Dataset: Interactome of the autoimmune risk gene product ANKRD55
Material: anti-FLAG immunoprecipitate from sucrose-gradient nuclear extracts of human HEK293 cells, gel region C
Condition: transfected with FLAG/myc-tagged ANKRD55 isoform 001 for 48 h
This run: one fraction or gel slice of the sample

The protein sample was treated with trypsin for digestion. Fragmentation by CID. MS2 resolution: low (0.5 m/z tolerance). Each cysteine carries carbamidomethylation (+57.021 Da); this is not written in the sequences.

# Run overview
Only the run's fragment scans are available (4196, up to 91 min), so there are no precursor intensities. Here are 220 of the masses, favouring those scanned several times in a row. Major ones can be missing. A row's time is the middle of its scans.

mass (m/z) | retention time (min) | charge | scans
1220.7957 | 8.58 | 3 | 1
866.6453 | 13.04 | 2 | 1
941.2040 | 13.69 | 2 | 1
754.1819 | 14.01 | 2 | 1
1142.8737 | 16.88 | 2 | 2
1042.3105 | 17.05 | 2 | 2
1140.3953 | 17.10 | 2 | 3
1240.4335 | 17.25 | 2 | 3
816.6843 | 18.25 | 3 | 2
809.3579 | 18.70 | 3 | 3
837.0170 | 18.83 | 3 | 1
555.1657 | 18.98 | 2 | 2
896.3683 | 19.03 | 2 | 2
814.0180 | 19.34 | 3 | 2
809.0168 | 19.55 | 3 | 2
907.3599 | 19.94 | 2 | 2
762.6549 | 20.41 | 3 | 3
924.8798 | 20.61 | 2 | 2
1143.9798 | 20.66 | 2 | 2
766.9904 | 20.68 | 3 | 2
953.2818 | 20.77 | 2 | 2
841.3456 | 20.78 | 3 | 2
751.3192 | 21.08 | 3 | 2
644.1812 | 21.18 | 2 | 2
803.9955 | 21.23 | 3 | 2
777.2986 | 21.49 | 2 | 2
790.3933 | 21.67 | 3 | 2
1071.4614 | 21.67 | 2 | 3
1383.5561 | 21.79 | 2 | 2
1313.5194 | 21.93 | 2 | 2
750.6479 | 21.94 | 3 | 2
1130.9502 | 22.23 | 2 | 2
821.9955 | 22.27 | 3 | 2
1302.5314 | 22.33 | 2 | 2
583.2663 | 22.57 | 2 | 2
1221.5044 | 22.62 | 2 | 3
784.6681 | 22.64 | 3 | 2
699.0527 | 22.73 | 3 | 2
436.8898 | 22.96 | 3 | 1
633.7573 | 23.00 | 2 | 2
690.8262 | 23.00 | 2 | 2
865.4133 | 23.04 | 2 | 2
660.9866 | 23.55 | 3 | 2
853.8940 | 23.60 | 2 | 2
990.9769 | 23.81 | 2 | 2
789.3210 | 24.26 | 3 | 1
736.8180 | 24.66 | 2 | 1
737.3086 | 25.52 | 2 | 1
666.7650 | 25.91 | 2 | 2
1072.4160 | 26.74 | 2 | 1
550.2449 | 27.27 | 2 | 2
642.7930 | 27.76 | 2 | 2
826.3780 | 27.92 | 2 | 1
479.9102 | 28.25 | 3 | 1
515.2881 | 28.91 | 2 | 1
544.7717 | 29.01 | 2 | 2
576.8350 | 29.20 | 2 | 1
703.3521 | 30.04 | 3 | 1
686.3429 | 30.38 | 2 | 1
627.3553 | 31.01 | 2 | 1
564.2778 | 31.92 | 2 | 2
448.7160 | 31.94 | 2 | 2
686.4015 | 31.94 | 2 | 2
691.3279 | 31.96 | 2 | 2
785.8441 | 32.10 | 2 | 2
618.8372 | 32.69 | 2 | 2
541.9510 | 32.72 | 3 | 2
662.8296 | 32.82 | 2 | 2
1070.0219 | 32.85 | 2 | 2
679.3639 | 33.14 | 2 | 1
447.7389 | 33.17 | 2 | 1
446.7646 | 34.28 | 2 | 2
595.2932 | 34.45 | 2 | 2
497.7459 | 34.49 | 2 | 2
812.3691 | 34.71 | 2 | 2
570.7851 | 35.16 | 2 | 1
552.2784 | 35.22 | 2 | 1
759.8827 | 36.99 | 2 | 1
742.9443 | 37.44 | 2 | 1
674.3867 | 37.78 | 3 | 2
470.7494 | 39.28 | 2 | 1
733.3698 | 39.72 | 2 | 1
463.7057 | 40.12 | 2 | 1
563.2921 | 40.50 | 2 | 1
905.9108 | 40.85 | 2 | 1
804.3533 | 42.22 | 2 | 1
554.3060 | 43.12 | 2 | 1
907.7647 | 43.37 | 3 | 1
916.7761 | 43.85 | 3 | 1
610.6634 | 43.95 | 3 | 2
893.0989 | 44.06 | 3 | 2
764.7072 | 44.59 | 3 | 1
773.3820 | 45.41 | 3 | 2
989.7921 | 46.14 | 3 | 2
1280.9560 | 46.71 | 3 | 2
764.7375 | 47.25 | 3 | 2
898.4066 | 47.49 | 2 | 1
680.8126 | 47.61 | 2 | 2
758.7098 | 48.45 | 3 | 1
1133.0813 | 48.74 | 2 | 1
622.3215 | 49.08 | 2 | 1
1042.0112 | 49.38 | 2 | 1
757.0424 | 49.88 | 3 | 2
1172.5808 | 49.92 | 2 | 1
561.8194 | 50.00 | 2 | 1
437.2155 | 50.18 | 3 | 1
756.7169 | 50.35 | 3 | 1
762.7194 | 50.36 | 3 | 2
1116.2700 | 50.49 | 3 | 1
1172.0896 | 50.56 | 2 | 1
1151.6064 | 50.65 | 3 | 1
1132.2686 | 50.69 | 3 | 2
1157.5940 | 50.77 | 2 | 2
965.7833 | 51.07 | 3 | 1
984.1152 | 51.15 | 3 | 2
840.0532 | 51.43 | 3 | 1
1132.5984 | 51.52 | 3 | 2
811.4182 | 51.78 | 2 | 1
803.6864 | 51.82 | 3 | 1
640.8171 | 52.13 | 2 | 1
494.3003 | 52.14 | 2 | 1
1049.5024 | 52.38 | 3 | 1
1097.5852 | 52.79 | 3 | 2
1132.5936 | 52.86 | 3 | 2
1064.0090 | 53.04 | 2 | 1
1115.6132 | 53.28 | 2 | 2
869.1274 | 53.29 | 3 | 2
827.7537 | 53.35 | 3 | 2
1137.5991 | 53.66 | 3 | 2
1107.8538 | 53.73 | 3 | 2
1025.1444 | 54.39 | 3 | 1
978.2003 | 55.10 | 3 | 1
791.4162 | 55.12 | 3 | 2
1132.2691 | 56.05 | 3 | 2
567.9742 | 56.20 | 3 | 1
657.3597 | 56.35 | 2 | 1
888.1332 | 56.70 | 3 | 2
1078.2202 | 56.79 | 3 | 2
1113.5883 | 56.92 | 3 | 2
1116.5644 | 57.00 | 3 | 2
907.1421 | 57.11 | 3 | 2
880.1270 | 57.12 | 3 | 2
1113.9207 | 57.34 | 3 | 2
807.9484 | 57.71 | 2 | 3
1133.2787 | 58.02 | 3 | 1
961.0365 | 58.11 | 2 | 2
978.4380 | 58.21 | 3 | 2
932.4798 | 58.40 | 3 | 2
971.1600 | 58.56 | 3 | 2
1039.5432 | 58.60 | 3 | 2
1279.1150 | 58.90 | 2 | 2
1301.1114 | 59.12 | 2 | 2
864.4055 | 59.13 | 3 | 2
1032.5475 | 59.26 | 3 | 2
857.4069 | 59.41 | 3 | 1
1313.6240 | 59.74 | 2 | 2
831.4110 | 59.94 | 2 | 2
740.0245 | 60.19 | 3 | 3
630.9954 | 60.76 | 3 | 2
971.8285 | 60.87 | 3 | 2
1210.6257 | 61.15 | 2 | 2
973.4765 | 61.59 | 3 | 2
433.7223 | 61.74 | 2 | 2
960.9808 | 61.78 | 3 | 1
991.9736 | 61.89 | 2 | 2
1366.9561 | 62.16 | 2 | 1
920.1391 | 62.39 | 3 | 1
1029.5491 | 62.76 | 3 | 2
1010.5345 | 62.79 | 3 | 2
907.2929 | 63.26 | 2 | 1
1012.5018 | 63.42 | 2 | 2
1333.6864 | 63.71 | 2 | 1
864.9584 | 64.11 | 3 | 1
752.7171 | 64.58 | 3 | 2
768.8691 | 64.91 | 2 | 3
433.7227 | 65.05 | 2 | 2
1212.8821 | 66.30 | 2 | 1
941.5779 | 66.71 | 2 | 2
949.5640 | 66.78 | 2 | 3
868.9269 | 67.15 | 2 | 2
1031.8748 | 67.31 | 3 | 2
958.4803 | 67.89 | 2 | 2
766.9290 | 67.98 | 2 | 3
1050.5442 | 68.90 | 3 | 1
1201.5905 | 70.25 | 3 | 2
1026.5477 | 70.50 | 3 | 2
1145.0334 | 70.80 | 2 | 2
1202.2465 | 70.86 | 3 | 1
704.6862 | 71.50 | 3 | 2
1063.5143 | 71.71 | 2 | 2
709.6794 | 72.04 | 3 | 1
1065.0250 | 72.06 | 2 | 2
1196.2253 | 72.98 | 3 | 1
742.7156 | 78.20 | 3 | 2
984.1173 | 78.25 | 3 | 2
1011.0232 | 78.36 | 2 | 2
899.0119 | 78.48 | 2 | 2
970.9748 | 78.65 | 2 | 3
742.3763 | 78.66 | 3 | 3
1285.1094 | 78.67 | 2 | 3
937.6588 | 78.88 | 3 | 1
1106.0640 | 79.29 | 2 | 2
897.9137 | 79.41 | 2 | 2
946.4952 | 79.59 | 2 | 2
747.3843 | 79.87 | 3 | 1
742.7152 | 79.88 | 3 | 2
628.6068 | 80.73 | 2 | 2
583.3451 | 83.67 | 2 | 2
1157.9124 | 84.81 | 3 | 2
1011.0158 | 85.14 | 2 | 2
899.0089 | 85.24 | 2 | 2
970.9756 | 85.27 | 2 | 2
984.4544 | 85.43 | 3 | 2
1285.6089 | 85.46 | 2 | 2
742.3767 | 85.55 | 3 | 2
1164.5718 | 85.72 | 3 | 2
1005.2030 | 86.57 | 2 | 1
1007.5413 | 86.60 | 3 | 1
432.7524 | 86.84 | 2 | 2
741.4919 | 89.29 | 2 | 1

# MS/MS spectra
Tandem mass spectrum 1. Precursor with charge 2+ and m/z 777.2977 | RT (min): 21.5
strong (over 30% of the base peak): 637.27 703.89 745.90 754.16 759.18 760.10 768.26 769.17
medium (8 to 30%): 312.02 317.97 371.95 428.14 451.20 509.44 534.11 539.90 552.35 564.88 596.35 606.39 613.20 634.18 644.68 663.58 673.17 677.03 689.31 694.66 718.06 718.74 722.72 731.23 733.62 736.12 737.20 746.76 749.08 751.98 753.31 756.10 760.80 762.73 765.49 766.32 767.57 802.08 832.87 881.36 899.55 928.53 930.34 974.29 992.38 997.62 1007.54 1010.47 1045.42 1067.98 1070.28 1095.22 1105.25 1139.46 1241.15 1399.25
Call: GVEEEEEDGEM[+15.9949]RE
Confidence: high
Peak assignments: 451.20: y3 | 637.27: y5 | 673.17: b6 | 703.89: b12^2 | 749.08: y12^2 | 768.26: precursor-H2O^2 | 881.36: y7 | 974.29: b9 | 992.38: y8-H2O | 1010.47: y8 | 1139.46: y9

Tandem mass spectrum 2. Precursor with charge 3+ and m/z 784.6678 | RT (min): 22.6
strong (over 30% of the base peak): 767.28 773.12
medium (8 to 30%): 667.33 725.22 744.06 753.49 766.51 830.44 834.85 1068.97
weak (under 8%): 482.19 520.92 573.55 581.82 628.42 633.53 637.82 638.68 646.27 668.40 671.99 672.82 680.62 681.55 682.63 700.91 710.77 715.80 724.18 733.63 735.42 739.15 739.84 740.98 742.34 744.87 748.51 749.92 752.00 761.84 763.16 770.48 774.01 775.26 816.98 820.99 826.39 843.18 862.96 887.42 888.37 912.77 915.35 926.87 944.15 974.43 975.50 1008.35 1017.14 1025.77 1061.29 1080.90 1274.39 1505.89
Call: QSSYGQHGSGSSQSSGYGQYGSR
Confidence: high
Peak assignments: 482.19: y4 | 646.27: b13^2 | 667.33: y6 | 668.40: y6+i | 710.77: y14^2 | 761.84: b16^2 | 830.44: y7 | 887.42: y8 | 888.37: y8+i | 974.43: y9 | 975.50: y9+i | 1068.97: y21^2

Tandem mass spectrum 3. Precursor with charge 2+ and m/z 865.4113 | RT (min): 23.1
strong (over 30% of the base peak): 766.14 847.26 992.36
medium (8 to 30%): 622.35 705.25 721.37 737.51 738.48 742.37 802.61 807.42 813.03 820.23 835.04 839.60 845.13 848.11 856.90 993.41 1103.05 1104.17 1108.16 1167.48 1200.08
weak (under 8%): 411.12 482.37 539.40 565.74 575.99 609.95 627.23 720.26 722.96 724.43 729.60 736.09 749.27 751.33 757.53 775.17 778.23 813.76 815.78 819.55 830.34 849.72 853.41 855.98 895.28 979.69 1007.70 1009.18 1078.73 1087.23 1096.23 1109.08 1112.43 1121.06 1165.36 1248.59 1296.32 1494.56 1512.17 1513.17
Call: AQGPQQQPGSEGPSYAK
Confidence: high
Peak assignments: 622.35: y6 | 720.26: b7-H2O | 721.37: b7-NH3 | 737.51: y14^2 | 751.33: y7 | 766.14: y15^2 | 820.23: y8-H2O | 895.28: y9 | 992.36: y10 | 993.41: y10+i | 1108.16: b11 | 1109.08: b11+i | 1165.36: b12 | 1248.59: y12 | 1494.56: b15-H2O

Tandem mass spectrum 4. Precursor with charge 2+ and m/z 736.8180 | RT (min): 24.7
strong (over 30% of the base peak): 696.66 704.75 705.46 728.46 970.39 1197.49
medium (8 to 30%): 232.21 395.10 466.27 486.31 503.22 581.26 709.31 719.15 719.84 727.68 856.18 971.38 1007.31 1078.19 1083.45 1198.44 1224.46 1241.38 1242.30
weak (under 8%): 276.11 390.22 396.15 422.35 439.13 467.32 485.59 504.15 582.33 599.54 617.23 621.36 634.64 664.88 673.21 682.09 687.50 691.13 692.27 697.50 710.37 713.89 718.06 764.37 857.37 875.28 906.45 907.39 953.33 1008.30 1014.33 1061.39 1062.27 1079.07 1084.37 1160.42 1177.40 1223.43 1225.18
Call: M[+15.9949]GANINM[+15.9949]QDAYGR
Confidence: high
Peak assignments: 232.21: y2 | 276.11: b3 | 390.22: b4 | 395.10: y3 | 396.15: y3+i | 466.27: y4 | 467.32: y4+i | 503.22: b5 | 504.15: b5+i | 581.26: y5 | 582.33: y5+i | 617.23: b6 | 692.27: y6-NH3 | 709.31: y6 | 710.37: y6+i | 727.68: precursor-H2O^2 | 764.37: b7 | 856.18: y7 | 857.37: y7+i | 875.28: b8-NH3 | 953.33: y8-NH3 | 970.39: y8 | 971.38: y8+i | 1007.31: b9 | 1008.30: b9+i | 1061.39: b10-NH3 | 1062.27: b10-NH3+i | 1083.45: y9 | 1084.37: y9+i | 1197.49: y10 | 1198.44: y10+i | 1223.43: b11-H2O | 1224.46: b11-NH3 | 1241.38: b11 | 1242.30: b11+i

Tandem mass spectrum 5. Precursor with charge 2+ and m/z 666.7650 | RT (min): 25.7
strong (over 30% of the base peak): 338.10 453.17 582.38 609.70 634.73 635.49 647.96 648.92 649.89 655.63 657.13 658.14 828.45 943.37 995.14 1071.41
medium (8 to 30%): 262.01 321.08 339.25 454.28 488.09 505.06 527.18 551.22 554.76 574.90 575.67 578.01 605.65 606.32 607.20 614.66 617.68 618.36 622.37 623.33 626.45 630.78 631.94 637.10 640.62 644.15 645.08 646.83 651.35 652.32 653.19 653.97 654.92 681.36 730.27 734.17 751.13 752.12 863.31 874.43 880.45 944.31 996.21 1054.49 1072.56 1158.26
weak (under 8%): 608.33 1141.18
Call: NM[+15.9949]QDM[+15.9949]VEDYR
Confidence: high
Peak assignments: 262.01: b2 | 321.08: y2-NH3 | 338.10: y2 | 453.17: y3 | 454.28: y3+i | 488.09: b4-NH3 | 505.06: b4 | 582.38: y4 | 609.70: y9^2 | 652.32: b5 | 653.19: b5+i | 658.14: precursor-H2O^2 | 681.36: y5 | 734.17: b6-NH3 | 751.13: b6 | 752.12: b6+i | 828.45: y6 | 863.31: b7-NH3 | 880.45: b7 | 943.37: y7 | 944.31: y7+i | 995.14: b8 | 996.21: b8+i | 1071.41: y8 | 1072.56: y8+i | 1141.18: b9-NH3 | 1158.26: b9

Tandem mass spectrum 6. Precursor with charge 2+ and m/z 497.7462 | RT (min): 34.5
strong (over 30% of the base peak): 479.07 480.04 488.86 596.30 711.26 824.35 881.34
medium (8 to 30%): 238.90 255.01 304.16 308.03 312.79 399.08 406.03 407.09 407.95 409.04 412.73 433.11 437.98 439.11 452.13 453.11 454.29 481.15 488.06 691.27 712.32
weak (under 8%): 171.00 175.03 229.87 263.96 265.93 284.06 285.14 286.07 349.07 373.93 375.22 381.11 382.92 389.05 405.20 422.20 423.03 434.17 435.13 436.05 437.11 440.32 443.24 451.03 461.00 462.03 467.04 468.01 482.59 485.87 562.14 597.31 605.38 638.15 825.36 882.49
Call: LGLDYEER
Confidence: high
Peak assignments: 171.00: b2 | 175.03: y1 | 284.06: b3 | 286.07: y2-H2O | 304.16: y2 | 381.11: b4-H2O | 399.08: b4 | 412.73: y6^2 | 433.11: y3 | 434.17: y3+i | 488.86: precursor-H2O^2 | 596.30: y4 | 597.31: y4+i | 691.27: b6 | 711.26: y5 | 712.32: y5+i | 824.35: y6 | 825.36: y6+i | 881.34: y7 | 882.49: y7+i

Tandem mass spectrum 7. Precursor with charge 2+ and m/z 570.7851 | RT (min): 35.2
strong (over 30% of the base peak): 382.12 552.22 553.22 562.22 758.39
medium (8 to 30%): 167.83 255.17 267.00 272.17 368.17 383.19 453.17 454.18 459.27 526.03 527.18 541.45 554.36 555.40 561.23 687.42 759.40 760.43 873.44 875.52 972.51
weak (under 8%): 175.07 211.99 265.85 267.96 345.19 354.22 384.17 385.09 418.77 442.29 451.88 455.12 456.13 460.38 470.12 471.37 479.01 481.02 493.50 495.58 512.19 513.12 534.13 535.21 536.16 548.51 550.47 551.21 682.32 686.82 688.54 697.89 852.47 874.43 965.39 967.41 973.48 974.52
Call: [-17.0265]-QGVDADINGLR
Confidence: high
Peak assignments: 175.07: y1 | 345.19: y3 | 383.19: b4 | 384.17: b4+i | 442.29: y4-NH3 | 459.27: y4 | 460.38: y4+i | 551.21: b6-H2O | 552.22: b6-NH3 | 562.22: precursor-H2O^2 | 682.32: b7 | 687.42: y6 | 688.54: y6+i | 758.39: y7 | 759.40: y7+i | 873.44: y8 | 874.43: y8+i | 972.51: y9 | 973.48: y9+i

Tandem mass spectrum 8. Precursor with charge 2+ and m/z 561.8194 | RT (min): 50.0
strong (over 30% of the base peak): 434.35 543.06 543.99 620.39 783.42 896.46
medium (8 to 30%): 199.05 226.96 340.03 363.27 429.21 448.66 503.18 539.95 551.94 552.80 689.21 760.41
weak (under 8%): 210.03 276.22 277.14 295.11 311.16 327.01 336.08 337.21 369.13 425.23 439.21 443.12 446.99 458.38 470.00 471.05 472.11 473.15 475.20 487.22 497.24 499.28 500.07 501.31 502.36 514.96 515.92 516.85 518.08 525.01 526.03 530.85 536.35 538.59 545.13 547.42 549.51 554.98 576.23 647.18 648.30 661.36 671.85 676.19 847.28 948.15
Call: LLIYWASTR
Confidence: high
Peak assignments: 199.05: a2 | 226.96: b2 | 276.22: y2 | 340.03: b3 | 363.27: y3 | 434.35: y4 | 448.66: y7^2 | 503.18: b4 | 552.80: precursor-H2O^2 | 620.39: y5 | 661.36: a5 | 689.21: b5 | 760.41: b6 | 783.42: y6 | 896.46: y7

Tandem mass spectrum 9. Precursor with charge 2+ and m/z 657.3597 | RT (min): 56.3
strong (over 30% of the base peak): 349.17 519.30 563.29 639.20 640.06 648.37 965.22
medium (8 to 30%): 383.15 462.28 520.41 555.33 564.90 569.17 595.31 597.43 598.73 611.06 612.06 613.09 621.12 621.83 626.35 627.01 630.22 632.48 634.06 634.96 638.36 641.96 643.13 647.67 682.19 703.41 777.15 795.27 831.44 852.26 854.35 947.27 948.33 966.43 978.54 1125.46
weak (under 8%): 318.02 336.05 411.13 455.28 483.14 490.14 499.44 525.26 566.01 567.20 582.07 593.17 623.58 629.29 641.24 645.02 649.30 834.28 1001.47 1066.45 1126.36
Call: TSFFQALGITTK
Confidence: high
Peak assignments: 318.02: b3-H2O | 336.05: b3 | 349.17: y3 | 455.28: a4 | 462.28: y4 | 483.14: b4 | 519.30: y5 | 520.41: y5+i | 563.29: y10^2 | 593.17: b5-H2O | 632.48: y6 | 648.37: precursor-H2O^2 | 682.19: b6 | 703.41: y7 | 795.27: b7 | 831.44: y8 | 834.28: b8-H2O | 852.26: b8 | 978.54: y9 | 1066.45: b10 | 1125.46: y10 | 1126.36: y10+i

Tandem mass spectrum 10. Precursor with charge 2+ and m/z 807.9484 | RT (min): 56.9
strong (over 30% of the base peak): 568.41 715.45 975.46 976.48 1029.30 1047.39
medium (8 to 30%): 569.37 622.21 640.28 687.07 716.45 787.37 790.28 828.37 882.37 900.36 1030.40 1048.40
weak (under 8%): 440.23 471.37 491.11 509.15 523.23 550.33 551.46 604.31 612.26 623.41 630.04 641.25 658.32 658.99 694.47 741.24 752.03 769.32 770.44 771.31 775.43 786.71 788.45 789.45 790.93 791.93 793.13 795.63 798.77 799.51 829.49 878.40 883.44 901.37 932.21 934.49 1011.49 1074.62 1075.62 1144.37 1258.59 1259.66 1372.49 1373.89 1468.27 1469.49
Call: LEGGPSVFIFPPNIK
Confidence: high
Peak assignments: 523.23: b6-H2O | 550.33: y5-H2O | 551.46: y5-H2O+i | 568.41: y5 | 569.37: y5+i | 612.26: a7 | 622.21: b7-H2O | 640.28: b7 | 641.25: b7+i | 658.32: y12^2 | 687.07: y13^2 | 715.45: y6 | 716.45: y6+i | 769.32: b8-H2O | 770.44: b8-H2O+i | 787.37: b8 | 788.45: b8+i | 828.37: y7 | 829.49: y7+i | 882.37: b9-H2O | 883.44: b9-H2O+i | 900.36: b9 | 901.37: b9+i | 975.46: y8 | 976.48: y8+i | 1047.39: b10 | 1048.40: b10+i | 1074.62: y9 | 1075.62: y9+i | 1258.59: y11 | 1259.66: y11+i

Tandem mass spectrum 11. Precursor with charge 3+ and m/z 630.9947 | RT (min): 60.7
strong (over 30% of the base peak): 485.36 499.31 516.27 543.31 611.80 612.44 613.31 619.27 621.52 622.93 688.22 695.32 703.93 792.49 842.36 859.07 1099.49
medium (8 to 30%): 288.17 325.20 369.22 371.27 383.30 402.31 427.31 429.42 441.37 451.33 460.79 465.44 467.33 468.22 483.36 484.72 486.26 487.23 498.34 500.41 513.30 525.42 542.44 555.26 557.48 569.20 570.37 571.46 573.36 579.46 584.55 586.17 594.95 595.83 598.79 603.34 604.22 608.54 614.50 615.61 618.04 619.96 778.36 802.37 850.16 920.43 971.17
Call: QNLEPLFEQYINNLR
Confidence: high
Peak assignments: 288.17: y2 | 402.31: y3 | 460.79: y7^2 | 468.22: b4-NH3 | 516.27: y4 | 525.42: y8^2 | 598.79: y9^2 | 622.93: b10-H2O^2 | 688.22: b11^2 | 695.32: b6 | 703.93: y11^2 | 792.49: y6 | 802.37: b13^2 | 842.36: b7 | 859.07: b14^2 | 920.43: y7 | 1099.49: b9

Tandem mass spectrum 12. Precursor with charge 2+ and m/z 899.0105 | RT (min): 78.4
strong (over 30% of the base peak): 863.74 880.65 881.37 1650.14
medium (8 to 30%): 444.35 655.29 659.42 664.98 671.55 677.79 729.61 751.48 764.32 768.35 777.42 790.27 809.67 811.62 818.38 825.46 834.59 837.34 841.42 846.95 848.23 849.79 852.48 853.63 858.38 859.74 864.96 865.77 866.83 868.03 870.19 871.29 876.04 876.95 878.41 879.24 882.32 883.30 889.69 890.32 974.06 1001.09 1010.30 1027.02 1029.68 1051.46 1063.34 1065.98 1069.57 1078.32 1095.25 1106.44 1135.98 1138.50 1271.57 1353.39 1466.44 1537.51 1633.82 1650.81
Call: NVQALEIELQSQLALK
Confidence: high
Peak assignments: 444.35: y4 | 655.29: b6 | 659.42: y6 | 768.35: b7 | 879.24: b8-H2O | 1010.30: b9 | 1029.68: y9 | 1138.50: b10 | 1271.57: y11 | 1353.39: b12 | 1466.44: b13 | 1537.51: b14 | 1633.82: b15-NH3 | 1650.81: b15

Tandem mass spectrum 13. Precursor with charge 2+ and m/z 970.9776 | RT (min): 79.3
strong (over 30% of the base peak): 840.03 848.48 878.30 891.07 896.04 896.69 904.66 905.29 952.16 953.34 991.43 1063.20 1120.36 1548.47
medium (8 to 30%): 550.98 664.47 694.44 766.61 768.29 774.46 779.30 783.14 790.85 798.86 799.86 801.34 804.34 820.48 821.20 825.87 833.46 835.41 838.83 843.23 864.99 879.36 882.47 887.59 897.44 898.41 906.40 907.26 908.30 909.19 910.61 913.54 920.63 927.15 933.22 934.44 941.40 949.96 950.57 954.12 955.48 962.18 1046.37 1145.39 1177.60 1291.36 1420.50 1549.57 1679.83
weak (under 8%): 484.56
Call: LGEHNIDVLEGNEQFIN
Confidence: high
Peak assignments: 550.98: b5 | 779.30: b7 | 821.20: y7 | 848.48: b15^2 | 878.30: b8 | 879.36: b8+i | 905.29: b16^2 or y16-H2O^2 | 933.22: y8-NH3 | 991.43: b9 | 1046.37: y9-NH3 | 1063.20: y9 | 1120.36: b10 | 1145.39: y10-NH3 | 1177.60: b11 | 1291.36: b12 | 1420.50: b13 | 1548.47: b14 | 1549.57: b14+i

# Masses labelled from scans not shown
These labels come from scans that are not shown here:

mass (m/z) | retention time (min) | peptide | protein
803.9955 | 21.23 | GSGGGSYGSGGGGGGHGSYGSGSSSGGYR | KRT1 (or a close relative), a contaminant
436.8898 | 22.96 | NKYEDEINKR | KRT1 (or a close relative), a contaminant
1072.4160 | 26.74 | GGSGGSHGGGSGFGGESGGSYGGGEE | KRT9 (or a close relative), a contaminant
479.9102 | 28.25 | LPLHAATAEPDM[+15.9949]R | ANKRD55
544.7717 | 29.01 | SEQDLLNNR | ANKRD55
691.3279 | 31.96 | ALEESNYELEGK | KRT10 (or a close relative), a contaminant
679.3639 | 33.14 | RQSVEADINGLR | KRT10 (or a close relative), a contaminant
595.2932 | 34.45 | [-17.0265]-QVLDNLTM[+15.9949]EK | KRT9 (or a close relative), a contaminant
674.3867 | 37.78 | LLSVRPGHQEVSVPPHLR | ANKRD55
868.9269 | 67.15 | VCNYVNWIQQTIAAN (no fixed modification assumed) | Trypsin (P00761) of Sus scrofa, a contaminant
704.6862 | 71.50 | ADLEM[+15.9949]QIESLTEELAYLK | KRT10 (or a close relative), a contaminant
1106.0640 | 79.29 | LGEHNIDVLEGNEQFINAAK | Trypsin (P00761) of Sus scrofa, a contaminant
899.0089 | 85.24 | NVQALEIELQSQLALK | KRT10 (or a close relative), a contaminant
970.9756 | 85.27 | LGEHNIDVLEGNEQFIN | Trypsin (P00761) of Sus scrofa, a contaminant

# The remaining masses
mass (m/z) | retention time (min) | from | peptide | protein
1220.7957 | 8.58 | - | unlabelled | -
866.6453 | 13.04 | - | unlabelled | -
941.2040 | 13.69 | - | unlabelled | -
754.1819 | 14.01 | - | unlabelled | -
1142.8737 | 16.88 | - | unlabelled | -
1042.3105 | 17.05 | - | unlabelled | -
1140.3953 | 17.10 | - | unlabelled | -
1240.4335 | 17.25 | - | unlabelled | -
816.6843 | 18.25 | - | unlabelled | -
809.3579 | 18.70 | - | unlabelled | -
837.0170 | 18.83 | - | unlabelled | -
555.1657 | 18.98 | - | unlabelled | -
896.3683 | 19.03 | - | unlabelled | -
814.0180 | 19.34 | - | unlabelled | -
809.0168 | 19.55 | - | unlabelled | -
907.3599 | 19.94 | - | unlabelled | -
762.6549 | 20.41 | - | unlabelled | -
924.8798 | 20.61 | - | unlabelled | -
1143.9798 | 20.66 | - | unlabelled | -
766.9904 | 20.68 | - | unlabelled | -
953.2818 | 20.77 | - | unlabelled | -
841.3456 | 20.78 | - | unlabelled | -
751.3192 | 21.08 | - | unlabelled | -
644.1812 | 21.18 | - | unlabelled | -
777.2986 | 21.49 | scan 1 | GVEEEEEDGEM[+15.9949]RE | SNRPF
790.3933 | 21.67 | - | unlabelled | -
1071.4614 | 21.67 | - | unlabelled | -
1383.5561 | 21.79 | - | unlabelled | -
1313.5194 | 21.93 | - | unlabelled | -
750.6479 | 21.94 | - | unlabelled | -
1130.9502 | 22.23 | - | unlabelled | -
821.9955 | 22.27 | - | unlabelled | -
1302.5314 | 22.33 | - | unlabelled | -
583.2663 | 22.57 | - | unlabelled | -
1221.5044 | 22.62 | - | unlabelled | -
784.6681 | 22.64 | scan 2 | QSSYGQHGSGSSQSSGYGQYGSR | FLG2, a contaminant
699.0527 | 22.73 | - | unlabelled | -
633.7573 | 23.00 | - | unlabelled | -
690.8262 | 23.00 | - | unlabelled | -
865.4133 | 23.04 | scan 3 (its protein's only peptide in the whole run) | AQGPQQQPGSEGPSYAK | TIMM50 (rests on one peptide)
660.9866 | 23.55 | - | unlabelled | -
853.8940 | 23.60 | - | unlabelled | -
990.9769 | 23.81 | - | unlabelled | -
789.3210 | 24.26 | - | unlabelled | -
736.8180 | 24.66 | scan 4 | M[+15.9949]GANINM[+15.9949]QDAYGR | ANKRD55
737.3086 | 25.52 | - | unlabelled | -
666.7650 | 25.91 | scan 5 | NM[+15.9949]QDM[+15.9949]VEDYR | KRT1 (or a close relative), a contaminant
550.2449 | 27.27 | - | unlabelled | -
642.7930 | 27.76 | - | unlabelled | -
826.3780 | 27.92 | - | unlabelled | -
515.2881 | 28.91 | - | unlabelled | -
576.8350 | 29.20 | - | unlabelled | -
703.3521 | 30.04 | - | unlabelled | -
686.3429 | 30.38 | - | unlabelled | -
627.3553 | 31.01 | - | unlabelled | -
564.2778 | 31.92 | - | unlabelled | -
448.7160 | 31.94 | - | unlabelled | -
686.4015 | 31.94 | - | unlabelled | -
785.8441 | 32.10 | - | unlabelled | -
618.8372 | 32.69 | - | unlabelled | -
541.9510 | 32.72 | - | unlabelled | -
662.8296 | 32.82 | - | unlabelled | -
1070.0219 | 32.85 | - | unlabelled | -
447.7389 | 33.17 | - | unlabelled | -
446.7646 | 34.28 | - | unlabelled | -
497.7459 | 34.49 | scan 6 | LGLDYEER | PHB2
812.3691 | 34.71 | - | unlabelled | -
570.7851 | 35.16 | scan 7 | [-17.0265]-QGVDADINGLR | KRT9 (or a close relative), a contaminant
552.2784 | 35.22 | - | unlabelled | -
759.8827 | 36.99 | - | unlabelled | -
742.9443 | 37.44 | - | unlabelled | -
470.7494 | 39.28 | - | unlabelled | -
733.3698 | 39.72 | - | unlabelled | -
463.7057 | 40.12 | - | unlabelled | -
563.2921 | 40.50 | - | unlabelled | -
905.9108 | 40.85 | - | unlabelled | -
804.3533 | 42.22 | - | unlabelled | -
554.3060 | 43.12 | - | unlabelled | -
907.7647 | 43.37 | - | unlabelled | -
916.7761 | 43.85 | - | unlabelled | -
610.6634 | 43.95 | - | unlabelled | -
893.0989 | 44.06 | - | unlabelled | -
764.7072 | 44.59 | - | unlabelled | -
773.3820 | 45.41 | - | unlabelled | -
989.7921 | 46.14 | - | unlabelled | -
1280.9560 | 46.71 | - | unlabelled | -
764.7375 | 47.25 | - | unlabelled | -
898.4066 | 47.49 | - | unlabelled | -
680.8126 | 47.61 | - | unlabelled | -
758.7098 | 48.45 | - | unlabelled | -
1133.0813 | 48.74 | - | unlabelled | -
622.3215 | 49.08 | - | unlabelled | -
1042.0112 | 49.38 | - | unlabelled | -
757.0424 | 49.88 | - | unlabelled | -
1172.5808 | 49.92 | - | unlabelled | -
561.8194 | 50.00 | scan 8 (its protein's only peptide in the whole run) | LLIYWASTR | IGKV4-1 (rests on one peptide)
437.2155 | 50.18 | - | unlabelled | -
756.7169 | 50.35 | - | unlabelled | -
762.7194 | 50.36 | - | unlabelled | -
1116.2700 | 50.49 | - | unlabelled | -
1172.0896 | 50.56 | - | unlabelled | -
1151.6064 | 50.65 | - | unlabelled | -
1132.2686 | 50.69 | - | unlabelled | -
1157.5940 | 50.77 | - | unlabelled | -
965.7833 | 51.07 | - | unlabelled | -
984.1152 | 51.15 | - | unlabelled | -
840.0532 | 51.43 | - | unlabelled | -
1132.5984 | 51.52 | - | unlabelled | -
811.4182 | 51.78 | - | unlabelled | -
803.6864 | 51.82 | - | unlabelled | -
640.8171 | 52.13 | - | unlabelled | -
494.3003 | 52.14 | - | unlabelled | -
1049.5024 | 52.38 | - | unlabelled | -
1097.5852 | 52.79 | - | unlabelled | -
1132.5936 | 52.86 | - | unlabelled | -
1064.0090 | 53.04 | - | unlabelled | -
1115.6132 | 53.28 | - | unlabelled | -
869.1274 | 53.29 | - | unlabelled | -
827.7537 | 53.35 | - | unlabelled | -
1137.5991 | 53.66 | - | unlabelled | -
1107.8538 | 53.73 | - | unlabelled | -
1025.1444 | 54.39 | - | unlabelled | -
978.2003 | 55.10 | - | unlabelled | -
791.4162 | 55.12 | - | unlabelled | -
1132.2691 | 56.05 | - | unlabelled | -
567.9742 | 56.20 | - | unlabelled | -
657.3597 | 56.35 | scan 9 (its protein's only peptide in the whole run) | TSFFQALGITTK | RPLP0 (or a close relative) (rests on one peptide)
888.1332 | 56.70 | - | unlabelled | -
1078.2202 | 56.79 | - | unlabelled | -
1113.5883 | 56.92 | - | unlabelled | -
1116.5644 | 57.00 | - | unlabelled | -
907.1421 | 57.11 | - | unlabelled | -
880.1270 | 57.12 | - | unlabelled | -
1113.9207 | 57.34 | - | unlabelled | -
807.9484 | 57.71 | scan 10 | LEGGPSVFIFPPNIK | -
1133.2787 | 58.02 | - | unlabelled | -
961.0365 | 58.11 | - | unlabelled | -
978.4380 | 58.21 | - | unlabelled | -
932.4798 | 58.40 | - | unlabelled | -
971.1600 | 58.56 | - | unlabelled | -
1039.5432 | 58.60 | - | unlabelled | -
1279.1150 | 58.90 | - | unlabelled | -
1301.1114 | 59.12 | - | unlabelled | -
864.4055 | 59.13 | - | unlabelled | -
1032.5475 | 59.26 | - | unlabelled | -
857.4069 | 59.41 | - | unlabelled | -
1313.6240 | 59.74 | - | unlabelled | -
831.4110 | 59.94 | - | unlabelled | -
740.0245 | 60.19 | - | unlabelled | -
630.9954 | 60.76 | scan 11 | QNLEPLFEQYINNLR | KRT6A (or a close relative), a contaminant
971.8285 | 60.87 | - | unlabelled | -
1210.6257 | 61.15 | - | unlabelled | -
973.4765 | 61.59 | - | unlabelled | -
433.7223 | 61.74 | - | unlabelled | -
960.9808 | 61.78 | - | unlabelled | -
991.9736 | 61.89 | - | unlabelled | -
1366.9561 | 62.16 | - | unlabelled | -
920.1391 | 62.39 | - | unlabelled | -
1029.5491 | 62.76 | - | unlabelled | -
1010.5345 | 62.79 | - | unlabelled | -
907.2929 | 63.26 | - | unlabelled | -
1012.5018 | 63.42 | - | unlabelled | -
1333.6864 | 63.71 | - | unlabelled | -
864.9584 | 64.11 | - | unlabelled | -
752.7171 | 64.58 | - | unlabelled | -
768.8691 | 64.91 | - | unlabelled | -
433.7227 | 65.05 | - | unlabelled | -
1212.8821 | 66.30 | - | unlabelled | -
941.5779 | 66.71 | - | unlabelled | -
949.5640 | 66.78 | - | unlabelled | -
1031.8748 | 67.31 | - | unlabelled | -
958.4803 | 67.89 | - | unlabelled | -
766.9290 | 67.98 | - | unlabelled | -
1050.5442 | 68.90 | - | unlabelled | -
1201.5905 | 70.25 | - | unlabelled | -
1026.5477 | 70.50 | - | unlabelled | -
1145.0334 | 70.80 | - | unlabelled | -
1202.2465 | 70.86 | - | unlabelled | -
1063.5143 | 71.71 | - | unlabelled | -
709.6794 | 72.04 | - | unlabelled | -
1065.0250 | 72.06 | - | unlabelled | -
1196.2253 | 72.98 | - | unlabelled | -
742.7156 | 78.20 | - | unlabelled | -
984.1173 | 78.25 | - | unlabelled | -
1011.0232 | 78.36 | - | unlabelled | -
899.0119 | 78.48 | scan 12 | NVQALEIELQSQLALK | KRT10 (or a close relative), a contaminant
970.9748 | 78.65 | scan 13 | LGEHNIDVLEGNEQFIN | Trypsin (P00761) of Sus scrofa, a contaminant
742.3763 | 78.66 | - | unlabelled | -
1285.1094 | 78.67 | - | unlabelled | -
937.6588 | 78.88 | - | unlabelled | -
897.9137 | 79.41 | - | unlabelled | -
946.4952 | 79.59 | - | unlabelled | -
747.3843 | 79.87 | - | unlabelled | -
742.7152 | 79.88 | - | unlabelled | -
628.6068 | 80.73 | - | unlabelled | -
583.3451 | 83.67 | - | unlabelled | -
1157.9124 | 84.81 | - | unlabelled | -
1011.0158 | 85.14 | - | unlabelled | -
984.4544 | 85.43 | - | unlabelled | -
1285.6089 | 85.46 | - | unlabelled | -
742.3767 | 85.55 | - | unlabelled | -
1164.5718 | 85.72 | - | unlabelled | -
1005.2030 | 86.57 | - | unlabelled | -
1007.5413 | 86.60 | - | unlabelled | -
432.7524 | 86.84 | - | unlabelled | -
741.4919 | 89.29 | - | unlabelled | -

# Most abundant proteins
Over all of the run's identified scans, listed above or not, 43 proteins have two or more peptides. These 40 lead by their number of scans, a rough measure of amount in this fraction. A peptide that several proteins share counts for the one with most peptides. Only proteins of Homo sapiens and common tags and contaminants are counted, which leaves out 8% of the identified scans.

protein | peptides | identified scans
Trypsin (P00761, Sus scrofa), a common contaminant | 12 | 55
Keratin, type I cytoskeletal 10 (KRT10, P13645), a common contaminant | 27 | 45
Keratin, type II cytoskeletal 1 (KRT1, P04264), a common contaminant | 31 | 41
Keratin, type I cytoskeletal 9 (KRT9, P35527), a common contaminant | 26 | 39
Keratin, type II cytoskeletal 2 epidermal (KRT2, P35908), a common contaminant | 20 | 23
Ankyrin repeat domain-containing protein 55 (ANKRD55, Q3KP44) | 17 | 23
Keratin, type I cytoskeletal 14 (KRT14, P02533), a common contaminant | 10 | 12
Keratin, type II cytoskeletal 6A (KRT6A, P02538), a common contaminant | 9 | 10
Keratin, type II cytoskeletal 5 (KRT5, P13647), a common contaminant | 7 | 7
ADP/ATP translocase 2 (SLC25A5, P05141) | 6 | 7
Serine/threonine-protein phosphatase PGAM5, mitochondrial (PGAM5, Q96HS1) | 6 | 6
Prohibitin-2 (PHB2, Q99623) | 5 | 6
Lamin-B1 (LMNB1, P20700) | 5 | 5
Heterogeneous nuclear ribonucleoprotein A1 (HNRNPA1, P09651) (or a close relative) | 5 | 5
Keratin, type I cytoskeletal 16 (KRT16, P08779), a common contaminant | 4 | 4
Keratin, type I cytoskeletal 17 (KRT17, Q04695) (or a close relative), a common contaminant | 4 | 4
Heterogeneous nuclear ribonucleoprotein A3 (HNRNPA3, P51991) | 4 | 4
Filaggrin-2 (FLG2, Q5D862), a common contaminant | 3 | 4
Heterogeneous nuclear ribonucleoprotein H3 (HNRNPH3, P31942) | 3 | 3
Albumin (ALB, P02768) | 3 | 3
Small ribosomal subunit protein uS3 (RPS3, P23396) | 3 | 3
Actin, cytoplasmic 2 (ACTG1, P63261) (or a close relative) | 2 | 2
Histone H2B type 3-B (H2BC26, Q8N257) (or a close relative) | 2 | 2
Heterogeneous nuclear ribonucleoprotein U (HNRNPU, Q00839) | 2 | 2
Replication factor C subunit 3 (RFC3, P40938) | 2 | 2
Large ribosomal subunit protein eL22 (RPL22, P35268) | 2 | 2
Large ribosomal subunit protein uL30 (RPL7, P18124) | 2 | 2
Small ribosomal subunit protein uS8 (RPS15A, P62244) | 2 | 2
Complement component 1 Q subcomponent-binding protein, mitochondrial (C1QBP, Q07021) | 2 | 2
Histone H4 (H4C1, P62805) | 2 | 2
Heterogeneous nuclear ribonucleoprotein D-like (HNRNPDL, O14979) | 2 | 2
Small nuclear ribonucleoprotein F (SNRPF, P62306) | 2 | 2
14-3-3 protein epsilon (YWHAE, P62258) | 2 | 2
GTP-binding nuclear protein Ran (RAN, P62826) | 2 | 2
Ubiquitin-ribosomal protein eL40 fusion protein (UBA52, P62987) (or a close relative) | 2 | 2
Serine/arginine-rich splicing factor 3 (SRSF3, P84103) | 2 | 2
Solute carrier family 25 member 3 (SLC25A3, Q00325) | 2 | 2
Large ribosomal subunit protein uL5 (RPL11, P62913) | 2 | 2
BAG family molecular chaperone regulator 2 (BAG2, O95816) | 2 | 2
Heterogeneous nuclear ribonucleoproteins A2/B1 (HNRNPA2B1, P22626) | 2 | 2